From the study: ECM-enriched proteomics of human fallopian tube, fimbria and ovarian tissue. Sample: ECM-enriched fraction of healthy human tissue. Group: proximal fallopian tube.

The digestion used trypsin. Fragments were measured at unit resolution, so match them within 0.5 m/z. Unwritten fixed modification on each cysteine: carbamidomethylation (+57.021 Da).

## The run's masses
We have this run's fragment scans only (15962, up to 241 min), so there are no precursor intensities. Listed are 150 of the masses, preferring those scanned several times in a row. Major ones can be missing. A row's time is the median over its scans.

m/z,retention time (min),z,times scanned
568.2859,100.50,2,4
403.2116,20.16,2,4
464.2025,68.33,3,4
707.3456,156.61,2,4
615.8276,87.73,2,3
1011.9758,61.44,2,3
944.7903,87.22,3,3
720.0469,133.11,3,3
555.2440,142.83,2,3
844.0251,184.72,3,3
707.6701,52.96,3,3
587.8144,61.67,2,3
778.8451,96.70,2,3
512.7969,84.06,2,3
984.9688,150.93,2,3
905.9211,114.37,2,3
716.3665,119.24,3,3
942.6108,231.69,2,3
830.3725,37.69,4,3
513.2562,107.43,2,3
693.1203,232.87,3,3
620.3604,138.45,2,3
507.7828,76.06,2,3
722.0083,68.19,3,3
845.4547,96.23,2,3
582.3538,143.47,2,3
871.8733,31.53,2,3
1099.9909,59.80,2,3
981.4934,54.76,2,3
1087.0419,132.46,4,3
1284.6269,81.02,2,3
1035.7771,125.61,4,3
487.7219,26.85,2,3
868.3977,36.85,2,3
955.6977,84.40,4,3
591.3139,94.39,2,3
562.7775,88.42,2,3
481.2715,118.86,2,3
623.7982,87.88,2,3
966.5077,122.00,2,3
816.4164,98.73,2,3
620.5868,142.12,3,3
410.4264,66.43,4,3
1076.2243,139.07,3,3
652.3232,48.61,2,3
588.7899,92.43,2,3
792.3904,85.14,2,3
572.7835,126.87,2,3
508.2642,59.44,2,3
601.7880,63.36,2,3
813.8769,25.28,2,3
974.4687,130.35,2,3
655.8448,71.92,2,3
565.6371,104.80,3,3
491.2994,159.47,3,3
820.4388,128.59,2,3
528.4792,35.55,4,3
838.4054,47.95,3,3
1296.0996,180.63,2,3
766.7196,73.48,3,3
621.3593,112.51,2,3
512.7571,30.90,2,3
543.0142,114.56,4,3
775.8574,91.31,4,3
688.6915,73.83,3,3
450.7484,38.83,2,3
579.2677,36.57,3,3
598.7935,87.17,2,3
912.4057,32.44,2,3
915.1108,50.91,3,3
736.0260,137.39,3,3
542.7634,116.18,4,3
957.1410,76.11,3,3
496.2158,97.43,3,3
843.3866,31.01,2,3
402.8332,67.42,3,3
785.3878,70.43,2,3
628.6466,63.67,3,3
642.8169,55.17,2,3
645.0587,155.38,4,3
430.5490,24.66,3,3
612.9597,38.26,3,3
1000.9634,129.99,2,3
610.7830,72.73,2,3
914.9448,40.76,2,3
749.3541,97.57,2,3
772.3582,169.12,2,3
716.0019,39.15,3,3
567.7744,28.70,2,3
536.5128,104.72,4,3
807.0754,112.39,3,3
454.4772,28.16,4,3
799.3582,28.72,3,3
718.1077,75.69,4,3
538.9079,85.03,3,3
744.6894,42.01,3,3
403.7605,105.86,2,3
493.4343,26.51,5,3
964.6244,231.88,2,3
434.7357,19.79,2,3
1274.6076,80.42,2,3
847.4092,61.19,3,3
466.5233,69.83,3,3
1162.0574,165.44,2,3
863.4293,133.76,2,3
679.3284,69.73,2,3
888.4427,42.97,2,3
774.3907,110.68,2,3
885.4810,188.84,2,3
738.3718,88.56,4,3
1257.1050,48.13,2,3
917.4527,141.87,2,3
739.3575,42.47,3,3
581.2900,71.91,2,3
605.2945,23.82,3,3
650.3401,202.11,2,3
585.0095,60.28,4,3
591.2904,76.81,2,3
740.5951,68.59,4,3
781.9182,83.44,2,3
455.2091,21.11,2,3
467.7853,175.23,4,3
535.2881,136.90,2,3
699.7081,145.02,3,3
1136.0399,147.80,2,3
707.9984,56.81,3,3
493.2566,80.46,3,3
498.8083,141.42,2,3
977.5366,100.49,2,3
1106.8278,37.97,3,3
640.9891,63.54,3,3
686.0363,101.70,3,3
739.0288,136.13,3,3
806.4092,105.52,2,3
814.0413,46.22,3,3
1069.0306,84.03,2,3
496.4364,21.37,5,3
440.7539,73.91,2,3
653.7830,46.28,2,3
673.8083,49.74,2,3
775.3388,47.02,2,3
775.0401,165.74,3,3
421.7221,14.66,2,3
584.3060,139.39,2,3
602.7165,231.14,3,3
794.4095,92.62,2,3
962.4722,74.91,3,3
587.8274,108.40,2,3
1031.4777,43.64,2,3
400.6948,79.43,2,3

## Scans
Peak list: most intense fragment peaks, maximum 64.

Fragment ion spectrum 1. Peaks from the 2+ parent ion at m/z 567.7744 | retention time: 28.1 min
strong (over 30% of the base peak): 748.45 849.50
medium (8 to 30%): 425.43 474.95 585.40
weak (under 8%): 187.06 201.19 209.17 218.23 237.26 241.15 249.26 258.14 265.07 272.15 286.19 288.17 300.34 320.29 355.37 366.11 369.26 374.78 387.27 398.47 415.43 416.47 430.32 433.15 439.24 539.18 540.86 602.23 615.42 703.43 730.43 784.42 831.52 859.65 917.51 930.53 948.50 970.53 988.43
Fragment annotation:
y2	218.23
y3	355.37
y5	585.40
y6	748.45
y7	849.50
y7 2+	425.43
y8	948.50
y8 2+	474.95
b2	187.06
b3	286.19
b4	387.27
b8	917.51
b9	988.43
y2-NH3	201.19
y6-H2O	730.43
y7-H2O	831.52
y7-H2O 2+	416.47
b4-H2O	369.26
ID: DAVTYTEHAK
Chance of being right: 0.99
Source protein: Histone H4 (H4C1, P62805)

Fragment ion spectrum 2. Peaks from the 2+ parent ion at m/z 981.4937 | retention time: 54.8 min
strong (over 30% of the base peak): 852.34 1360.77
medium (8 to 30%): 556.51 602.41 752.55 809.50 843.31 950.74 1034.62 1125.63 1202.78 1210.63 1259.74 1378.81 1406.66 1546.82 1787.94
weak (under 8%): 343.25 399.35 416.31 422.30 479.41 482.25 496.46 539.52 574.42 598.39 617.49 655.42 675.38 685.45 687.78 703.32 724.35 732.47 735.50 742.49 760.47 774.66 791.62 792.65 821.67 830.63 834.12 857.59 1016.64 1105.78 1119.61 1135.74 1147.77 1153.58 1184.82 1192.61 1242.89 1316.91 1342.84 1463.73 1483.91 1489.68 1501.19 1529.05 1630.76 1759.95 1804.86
Fragment annotation:
y6	556.51
y7	655.42
y8	752.55
y9	809.50
y12	1034.62
y13	1105.78
y14	1202.78
y15	1259.74
y16	1360.77
y17	1489.68
y18	1546.82
y19 2+	852.34
b4	416.31
b7	703.32
b8	760.47
b9	857.59
b13	1153.58
b14	1210.63
b16	1406.66
b17	1463.73
b19 2+	830.63
b21	1787.94
y5-NH3	482.25
y8-NH3	735.50
y12-H2O	1016.64
y16-H2O	1342.84
b7-H2O	685.45
b14-H2O	1192.61
a6	574.42
a7	675.38
a13	1125.63
a16	1378.81
a21	1759.95
ID: SGDRGETGPAGPAGPVGPVGAR
Chance of being right: 0.99
Source protein: Collagen alpha-1(I) chain (COL1A1, P02452)

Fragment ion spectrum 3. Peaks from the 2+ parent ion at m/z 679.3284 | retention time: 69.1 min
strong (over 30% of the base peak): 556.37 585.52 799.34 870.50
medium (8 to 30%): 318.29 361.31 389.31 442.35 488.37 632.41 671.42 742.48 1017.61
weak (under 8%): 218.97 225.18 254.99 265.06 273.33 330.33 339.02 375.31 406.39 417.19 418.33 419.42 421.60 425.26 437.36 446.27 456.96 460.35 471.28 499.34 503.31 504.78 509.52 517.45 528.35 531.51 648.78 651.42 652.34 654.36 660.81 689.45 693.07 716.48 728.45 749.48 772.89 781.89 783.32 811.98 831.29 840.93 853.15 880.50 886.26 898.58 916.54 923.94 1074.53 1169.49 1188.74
Fragment annotation:
y4	442.35
y5	499.34
y6	556.37
y7	671.42
y8	742.48
y9	799.34
y10	870.50
y11	1017.61
y11 2+	509.52
y12	1074.53
b5	488.37
b11	916.54
y4-NH3	425.26
y7-NH3	654.36
y13-H2O 2+	585.52
b11-H2O	898.58
a5	460.35
ID: GIP[Oxidation]GFAGADGGP[Oxidation]GPR
Chance of being right: 0.70
Could also be: other 0.30
Source protein: Collagen alpha-2(IV) chain (COL4A2, P08572), if the peptide is right

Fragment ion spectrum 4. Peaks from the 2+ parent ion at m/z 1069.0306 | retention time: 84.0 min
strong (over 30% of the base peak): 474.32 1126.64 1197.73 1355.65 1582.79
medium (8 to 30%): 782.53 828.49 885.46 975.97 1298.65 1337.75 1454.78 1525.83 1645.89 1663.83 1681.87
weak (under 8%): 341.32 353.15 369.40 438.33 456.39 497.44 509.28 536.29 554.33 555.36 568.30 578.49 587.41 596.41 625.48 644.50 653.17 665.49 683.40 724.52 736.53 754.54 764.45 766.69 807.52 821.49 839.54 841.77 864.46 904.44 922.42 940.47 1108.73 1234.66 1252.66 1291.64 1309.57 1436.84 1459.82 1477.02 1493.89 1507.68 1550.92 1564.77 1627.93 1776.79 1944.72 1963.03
Fragment annotation:
y4	474.32
y5	587.41
y6	644.50
y8	828.49
y9	885.46
y12	1126.64
y13	1197.73
y14	1298.65
y15	1355.65
y16	1454.78
y17	1525.83
y18	1582.79
y19	1681.87
y22 2+	975.97
b6	555.36
b8	683.40
b9	782.53
b10	839.54
b11	940.47
b15	1252.66
b16	1309.57
b18	1493.89
b19	1550.92
b20	1663.83
b21	1776.79
b23	1963.03
y12-H2O	1108.73
y15-H2O	1337.75
y16-H2O	1436.84
y18-H2O	1564.77
b5-H2O	438.33
b8-H2O	665.49
b9-H2O	764.45
b10-H2O	821.49
b11-H2O	922.42
b15-H2O	1234.66
b16-H2O	1291.64
b20-H2O	1645.89
ID: GEP[Oxidation]GVVGAVGTAGPSGPSGLP[Oxidation]GER
Chance of being right: 0.70
Could also be: other 0.30
Source protein: Collagen alpha-2(I) chain (COL1A2, P08123), if the peptide is right

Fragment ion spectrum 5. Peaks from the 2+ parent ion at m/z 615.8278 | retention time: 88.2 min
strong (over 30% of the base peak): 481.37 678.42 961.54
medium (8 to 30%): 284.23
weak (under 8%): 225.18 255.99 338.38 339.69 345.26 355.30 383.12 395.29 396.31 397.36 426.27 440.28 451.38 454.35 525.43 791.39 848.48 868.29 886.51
Fragment annotation:
y3	345.26
y6	678.42
y6 2+	339.69
y7	791.39
y8	848.48
y9	961.54
y9 2+	481.37
b5	440.28
b9	886.51
a4	355.30
a6	525.43
ID: LGVP[Oxidation]GLP[Oxidation]GYP[Oxidation]GR
Chance of being right: 0.40
Could also be: other 0.60
Source protein: Collagen alpha-1(V) chain (COL5A1, P20908) (or a close relative), if the peptide is right

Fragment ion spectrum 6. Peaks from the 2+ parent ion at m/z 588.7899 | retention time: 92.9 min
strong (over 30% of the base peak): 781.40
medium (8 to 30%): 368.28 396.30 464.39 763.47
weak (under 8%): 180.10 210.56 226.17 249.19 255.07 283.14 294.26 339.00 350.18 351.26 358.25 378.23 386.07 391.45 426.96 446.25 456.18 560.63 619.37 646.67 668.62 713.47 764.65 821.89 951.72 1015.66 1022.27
Fragment annotation:
y2	294.26
y3	351.26
y4	464.39
y7	781.40
y9	951.72
b3	226.17
b4	283.14
b5	396.30
b8	713.47
y4-H2O	446.25
y7-H2O	763.47
b5-H2O	378.23
a4	255.07
a5	368.28
y7-H2O 13C	764.65
ID: GPAGIP[Oxidation]GFP[Oxidation]GM[Oxidation]K
Chance of being right: 0.90
Source protein: Collagen alpha-1(III) chain (COL3A1, P02461)

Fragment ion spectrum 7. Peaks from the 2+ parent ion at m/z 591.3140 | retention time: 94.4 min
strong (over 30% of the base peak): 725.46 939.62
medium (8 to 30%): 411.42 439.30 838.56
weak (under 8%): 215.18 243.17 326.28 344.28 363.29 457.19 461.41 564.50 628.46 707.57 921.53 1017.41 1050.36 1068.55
Fragment annotation:
y6	725.46
y6 2+	363.29
y7	838.56
y8	939.62
b2	243.17
b3	344.28
y7-NH3 2+	411.42
y8-H2O	921.53
y8-H2O 2+	461.41
b3-H2O	326.28
a2	215.18
b4-H2O or y3-H2O	439.30
ID: IETIPNGYFK
Chance of being right: 0.99
Source protein: Prolargin (PRELP, P51888)

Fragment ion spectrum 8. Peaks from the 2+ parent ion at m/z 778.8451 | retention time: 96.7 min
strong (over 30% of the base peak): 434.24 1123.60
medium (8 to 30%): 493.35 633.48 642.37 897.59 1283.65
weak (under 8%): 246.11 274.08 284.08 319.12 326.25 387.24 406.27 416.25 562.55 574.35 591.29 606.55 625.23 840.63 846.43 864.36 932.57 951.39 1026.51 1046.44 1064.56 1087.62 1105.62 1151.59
Fragment annotation:
y5	493.35
y6	606.55
y8	840.63
y9	897.59
y10	1026.51
y11	1123.60
y11 2+	562.55
y12	1283.65
b2	274.08
b3	434.24
b7	864.36
b8	951.39
b9	1064.56
b10	1151.59
y11-H2O	1105.62
y12-H2O 2+	633.48
b3-H2O	416.25
b7-H2O	846.43
a2	246.11
b5-H2O or y12 2+	642.37
ID: CLCPEGFSLSSSGR
Chance of being right: 0.99
Source protein: Fibrillin-1 (FBN1, P35555)

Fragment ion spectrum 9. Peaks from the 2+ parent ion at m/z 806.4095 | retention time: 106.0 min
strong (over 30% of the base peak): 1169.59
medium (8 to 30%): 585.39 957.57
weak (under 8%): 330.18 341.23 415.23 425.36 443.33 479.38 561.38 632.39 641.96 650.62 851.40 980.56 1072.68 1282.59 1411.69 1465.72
Fragment annotation:
y5	561.38
y6	632.39
y9	957.57
y10	1072.68
y11	1169.59
y11 2+	585.39
y12	1282.59
y12 2+	641.96
y13	1411.69
b3	330.18
b4	443.33
b8	851.40
b9	980.56
b14	1465.72
b4-H2O	425.36
a4	415.23
ID: TVEIPDPVEAGEEVK
Chance of being right: 0.99
Source protein: Protein-glutamine gamma-glutamyltransferase 2 (TGM2, P21980)

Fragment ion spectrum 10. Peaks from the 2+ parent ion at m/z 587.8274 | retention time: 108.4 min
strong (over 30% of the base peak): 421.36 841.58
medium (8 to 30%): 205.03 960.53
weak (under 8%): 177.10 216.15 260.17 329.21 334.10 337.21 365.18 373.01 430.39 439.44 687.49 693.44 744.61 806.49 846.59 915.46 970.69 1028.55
Fragment annotation:
y2	260.17
y6	687.49
y7	744.61
y8	841.58
y8 2+	421.36
y9	970.69
b2	205.03
b3	334.10
b9	915.46
b10	1028.55
a2	177.10
ID: GFEPGVTNILK
Chance of being right: 0.99
Source protein: Periostin (POSTN, Q15063)

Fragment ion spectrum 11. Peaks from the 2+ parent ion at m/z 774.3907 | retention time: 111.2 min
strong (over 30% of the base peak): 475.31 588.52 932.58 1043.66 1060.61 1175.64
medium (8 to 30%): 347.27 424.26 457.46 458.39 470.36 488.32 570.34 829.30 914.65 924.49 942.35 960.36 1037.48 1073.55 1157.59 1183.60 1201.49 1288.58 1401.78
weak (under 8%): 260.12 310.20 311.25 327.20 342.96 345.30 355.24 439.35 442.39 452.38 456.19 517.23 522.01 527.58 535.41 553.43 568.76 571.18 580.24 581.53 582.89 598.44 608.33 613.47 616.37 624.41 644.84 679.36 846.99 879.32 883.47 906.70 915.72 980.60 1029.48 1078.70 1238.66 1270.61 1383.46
Fragment annotation:
y3	347.27
y4	475.31
y8	932.58
y9	1060.61
y10	1175.64
y11 2+	644.84
b3	260.12
b5	488.32
b6	616.37
b9	960.36
b10	1073.55
b11	1201.49
b12	1288.58
b13	1401.78
y5-H2O	570.34
y10-H2O	1157.59
b4-H2O	355.24
b5-H2O	470.36
b8-H2O	829.30
b9-H2O	942.35
b11-H2O	1183.60
b12-H2O	1270.61
a4	345.30
y5 or y10 2+	588.52
ID: GDSIDQCALIQSIK
Chance of being right: 0.99
Source protein: Collagen alpha-3(VI) chain (COL6A3, P12111)

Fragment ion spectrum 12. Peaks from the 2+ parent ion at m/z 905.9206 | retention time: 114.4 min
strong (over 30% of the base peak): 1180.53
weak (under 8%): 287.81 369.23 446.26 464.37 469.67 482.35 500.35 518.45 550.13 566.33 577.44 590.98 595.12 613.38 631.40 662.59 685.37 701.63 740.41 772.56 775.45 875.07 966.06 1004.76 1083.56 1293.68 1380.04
Fragment annotation:
y4	577.44
y5	740.41
y8	1083.56
y9	1180.53
y9 2+	590.98
y10	1293.68
b6	631.40
b5-H2O	500.35
b6-H2O	613.38
ID: ISETSLPPDMYECLR
Chance of being right: 0.90
Source protein: Lumican (LUM, P51884)

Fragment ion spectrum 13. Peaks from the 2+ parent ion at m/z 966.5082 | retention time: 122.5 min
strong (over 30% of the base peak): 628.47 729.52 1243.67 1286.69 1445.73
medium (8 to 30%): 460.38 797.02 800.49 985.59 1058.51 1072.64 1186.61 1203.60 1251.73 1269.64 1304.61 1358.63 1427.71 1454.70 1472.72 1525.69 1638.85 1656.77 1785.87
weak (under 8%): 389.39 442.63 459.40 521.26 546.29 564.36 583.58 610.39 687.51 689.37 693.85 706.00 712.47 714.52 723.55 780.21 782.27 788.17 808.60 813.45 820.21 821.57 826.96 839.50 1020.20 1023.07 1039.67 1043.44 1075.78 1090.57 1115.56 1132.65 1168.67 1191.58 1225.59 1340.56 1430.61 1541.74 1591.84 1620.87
Fragment annotation:
y3	389.39
y4	460.38
y6	628.47
y7	729.52
y8	800.49
y10	985.59
y11	1072.64
y12	1186.61
y13	1243.67
y14	1358.63
y15	1445.73
y15 2+	723.55
y16 2+	797.02
b6	689.37
b10	1075.78
b11	1132.65
b12	1203.60
b13	1304.61
b15	1472.72
b17	1656.77
b18	1785.87
y6-H2O	610.39
y7-NH3	712.47
y9-H2O	839.50
y12-H2O	1168.67
y13-H2O	1225.59
y14-H2O	1340.56
y15-H2O	1427.71
b10-NH3	1058.51
b11-NH3	1115.56
b13-H2O	1286.69
b15-H2O	1454.70
b16-H2O	1525.69
b17-H2O	1638.85
a4	459.40
a5	546.29
ID: LLLFSDGNSQGATPAAIEK
Chance of being right: 0.99
Source protein: Collagen alpha-1(VI) chain (COL6A1, P12109)

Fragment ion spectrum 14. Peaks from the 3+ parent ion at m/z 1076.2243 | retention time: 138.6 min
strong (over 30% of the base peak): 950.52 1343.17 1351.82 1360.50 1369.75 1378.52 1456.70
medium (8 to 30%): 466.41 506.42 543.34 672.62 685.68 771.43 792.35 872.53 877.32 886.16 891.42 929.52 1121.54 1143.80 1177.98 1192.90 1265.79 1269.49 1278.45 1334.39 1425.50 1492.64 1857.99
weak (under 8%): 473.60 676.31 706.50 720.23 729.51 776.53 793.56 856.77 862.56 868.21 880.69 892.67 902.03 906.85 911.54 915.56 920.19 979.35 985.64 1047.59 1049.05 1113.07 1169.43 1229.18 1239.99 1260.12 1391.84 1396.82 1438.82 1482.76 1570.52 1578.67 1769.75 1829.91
Fragment annotation:
y5	543.34
y7	771.43
y8	872.53
y9	985.64
y11	1143.80
y13	1369.75
y13 2+	685.68
y14	1456.70
b4	506.42
b8	856.77
b13	1396.82
b17 2+	886.16
b18	1857.99
b18 2+	929.52
b22 2+	1121.54
b25 2+	1278.45
b26 2+	1343.17
b27 2+	1378.52
b29 2+	1492.64
y13-H2O	1351.82
y14-H2O	1438.82
y15-H2O 2+	776.53
b17-H2O 2+	877.32
b25-H2O 2+	1269.49
y6 or a6	672.62
b23 2+ or y23-NH3 2+	1177.98
ID: KYTLPPGVDPTQVSSSLSPEGTLTVEAPMPK
Chance of being right: 0.99
Source protein: Heat shock protein beta-1 (HSPB1, P04792)

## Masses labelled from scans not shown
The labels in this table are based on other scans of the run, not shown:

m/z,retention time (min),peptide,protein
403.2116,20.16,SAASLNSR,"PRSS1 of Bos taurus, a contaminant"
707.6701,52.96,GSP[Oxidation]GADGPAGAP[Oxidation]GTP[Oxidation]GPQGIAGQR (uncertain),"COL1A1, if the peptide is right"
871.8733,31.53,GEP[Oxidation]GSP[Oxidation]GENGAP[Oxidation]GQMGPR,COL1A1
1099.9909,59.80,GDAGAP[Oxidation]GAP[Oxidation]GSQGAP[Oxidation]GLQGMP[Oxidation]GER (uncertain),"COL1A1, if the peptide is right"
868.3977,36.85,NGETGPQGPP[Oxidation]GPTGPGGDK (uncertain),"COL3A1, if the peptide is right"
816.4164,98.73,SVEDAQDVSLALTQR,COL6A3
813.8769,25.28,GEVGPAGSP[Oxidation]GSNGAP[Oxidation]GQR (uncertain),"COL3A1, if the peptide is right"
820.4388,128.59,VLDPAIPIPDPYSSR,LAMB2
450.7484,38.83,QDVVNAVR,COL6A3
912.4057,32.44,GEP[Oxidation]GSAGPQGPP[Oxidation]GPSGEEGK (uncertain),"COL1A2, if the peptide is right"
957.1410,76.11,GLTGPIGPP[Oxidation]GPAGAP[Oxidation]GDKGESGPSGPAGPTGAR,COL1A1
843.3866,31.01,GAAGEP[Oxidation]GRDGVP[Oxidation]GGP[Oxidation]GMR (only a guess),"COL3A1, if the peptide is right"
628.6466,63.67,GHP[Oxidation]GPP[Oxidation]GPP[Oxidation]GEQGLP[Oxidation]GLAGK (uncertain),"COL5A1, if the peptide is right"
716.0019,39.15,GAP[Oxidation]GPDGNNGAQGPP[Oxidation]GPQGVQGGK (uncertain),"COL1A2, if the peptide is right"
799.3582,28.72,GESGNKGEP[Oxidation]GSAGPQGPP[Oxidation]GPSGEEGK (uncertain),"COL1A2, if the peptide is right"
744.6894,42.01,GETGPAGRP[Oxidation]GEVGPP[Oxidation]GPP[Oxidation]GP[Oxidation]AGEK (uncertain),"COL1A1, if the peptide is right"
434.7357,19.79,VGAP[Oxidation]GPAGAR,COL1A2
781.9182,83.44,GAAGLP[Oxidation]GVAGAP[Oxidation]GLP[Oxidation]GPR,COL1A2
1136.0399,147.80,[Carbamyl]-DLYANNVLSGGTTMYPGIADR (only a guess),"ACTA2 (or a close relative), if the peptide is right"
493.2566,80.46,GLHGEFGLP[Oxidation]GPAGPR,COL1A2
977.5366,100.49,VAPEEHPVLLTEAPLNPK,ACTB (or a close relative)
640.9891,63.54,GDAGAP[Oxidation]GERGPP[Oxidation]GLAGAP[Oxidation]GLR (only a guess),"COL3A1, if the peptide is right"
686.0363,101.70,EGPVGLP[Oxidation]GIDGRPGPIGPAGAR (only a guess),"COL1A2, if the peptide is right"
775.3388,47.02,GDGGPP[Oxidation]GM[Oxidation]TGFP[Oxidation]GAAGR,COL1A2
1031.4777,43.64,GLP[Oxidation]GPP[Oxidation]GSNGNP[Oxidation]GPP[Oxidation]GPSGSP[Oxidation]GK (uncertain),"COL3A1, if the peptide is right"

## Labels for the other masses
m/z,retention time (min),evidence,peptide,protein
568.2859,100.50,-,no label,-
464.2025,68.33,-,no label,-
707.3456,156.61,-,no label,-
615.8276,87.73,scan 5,LGVP[Oxidation]GLP[Oxidation]GYP[Oxidation]GR (only a guess),"COL5A1 (or a close relative), if the peptide is right"
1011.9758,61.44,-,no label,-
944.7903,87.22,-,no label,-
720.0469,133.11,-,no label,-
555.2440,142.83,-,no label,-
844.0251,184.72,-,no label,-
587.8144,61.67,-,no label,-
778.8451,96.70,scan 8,CLCPEGFSLSSSGR,FBN1
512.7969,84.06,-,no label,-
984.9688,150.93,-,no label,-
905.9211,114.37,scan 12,ISETSLPPDMYECLR,LUM
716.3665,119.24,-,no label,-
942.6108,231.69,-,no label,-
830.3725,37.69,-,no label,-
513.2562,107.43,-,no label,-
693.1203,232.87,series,"probably a PEG-type polymer or detergent, in a series with steps of C2H4O",-
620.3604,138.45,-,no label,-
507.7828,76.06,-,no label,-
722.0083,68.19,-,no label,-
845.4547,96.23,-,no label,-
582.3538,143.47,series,"probably a PEG-type polymer or detergent, in a series with steps of C2H4O",-
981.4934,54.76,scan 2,SGDRGETGPAGPAGPVGPVGAR,COL1A1
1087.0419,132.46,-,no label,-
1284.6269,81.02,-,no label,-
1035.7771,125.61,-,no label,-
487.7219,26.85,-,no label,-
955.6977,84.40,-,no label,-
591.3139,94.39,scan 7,IETIPNGYFK,PRELP
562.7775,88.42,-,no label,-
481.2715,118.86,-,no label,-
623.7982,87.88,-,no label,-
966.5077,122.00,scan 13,LLLFSDGNSQGATPAAIEK,COL6A1
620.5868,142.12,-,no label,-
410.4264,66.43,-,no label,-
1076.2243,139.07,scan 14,KYTLPPGVDPTQVSSSLSPEGTLTVEAPMPK,HSPB1
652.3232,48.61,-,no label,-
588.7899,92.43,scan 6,GPAGIP[Oxidation]GFP[Oxidation]GM[Oxidation]K,COL3A1
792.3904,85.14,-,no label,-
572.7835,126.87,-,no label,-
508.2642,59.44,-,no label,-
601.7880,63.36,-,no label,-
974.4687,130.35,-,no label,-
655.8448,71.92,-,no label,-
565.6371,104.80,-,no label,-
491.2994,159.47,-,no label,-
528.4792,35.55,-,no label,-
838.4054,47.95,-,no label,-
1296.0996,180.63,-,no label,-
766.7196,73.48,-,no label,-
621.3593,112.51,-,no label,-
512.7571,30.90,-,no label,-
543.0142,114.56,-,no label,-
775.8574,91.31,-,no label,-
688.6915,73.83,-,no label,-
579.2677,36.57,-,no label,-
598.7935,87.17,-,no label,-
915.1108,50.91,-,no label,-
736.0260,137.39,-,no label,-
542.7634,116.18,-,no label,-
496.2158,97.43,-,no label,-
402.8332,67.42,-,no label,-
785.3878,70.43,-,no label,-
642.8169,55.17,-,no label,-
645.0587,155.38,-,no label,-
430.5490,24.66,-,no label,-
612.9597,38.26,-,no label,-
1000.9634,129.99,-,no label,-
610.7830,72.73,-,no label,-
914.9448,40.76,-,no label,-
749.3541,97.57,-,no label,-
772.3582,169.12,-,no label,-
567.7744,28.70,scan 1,DAVTYTEHAK,H4C1
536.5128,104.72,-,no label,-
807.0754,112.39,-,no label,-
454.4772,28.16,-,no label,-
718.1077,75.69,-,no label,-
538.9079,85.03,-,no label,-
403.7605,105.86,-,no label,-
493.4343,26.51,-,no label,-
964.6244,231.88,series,"probably a PEG-type polymer or detergent, in a series with steps of C2H4O",-
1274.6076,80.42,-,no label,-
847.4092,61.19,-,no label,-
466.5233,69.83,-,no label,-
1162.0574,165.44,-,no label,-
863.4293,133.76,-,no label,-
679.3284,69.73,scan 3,GIP[Oxidation]GFAGADGGP[Oxidation]GPR (uncertain),"COL4A2, if the peptide is right"
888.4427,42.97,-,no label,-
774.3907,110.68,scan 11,GDSIDQCALIQSIK,COL6A3
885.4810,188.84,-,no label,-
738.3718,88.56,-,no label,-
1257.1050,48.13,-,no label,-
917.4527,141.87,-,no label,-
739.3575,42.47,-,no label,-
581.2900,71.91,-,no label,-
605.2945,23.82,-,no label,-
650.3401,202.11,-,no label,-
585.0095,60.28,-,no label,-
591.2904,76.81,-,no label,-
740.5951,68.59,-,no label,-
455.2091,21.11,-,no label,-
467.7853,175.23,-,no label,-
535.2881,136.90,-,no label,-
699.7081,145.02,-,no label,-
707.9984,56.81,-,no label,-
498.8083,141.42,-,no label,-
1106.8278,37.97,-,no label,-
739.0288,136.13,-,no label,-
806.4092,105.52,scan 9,TVEIPDPVEAGEEVK,TGM2
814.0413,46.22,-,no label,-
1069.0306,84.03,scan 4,GEP[Oxidation]GVVGAVGTAGPSGPSGLP[Oxidation]GER (uncertain),"COL1A2, if the peptide is right"
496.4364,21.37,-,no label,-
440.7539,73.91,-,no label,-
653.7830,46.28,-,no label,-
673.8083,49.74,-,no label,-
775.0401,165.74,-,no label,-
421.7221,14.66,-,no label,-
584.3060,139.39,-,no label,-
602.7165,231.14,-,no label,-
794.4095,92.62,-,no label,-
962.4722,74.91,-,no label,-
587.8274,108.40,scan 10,GFEPGVTNILK,POSTN
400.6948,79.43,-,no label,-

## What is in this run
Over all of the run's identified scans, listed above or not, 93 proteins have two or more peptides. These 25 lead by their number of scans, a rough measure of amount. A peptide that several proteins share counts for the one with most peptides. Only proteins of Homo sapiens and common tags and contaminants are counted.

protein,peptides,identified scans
"Serine protease 1 (PRSS1, P00760, Bos taurus), a common contaminant",14,422
"Collagen alpha-1(I) chain (COL1A1, P02452)",47,294
"Collagen alpha-1(III) chain (COL3A1, P02461)",55,263
"Collagen alpha-2(I) chain (COL1A2, P08123)",50,194
"Myosin-11 (MYH11, P35749)",51,112
"Collagen alpha-3(VI) chain (COL6A3, P12111)",53,106
"Fibrillin-1 (FBN1, P35555)",55,95
"Desmin (DES, P17661)",32,84
"Actin, cytoplasmic 1 (ACTB, P60709)",18,69
"Filamin-A (FLNA, P21333)",41,68
"Histone H2AX (H2AX, P16104) (or a close relative)",6,49
"Basement membrane-specific heparan sulfate proteoglycan core protein (HSPG2, P98160)",29,45
"Actin, aortic smooth muscle (ACTA2, P62736) (or a close relative)",12,36
"Collagen alpha-1(VI) chain (COL6A1, P12109)",11,35
"Fibronectin (FN1, P02751)",21,33
"Decorin (DCN, P07585)",9,33
"Periostin (POSTN, Q15063)",15,29
"Vimentin (VIM, P08670)",15,28
"Collagen alpha-2(VI) chain (COL6A2, P12110)",14,28
"Laminin subunit beta-2 (LAMB2, P55268)",14,26
"Lumican (LUM, P51884)",7,25
"Laminin subunit gamma-1 (LAMC1, P11047)",14,23
"Mimecan (OGN, P20774)",6,21
"Histone H4 (H4C1, P62805)",4,19
"Protein-glutamine gamma-glutamyltransferase 2 (TGM2, P21980)",9,18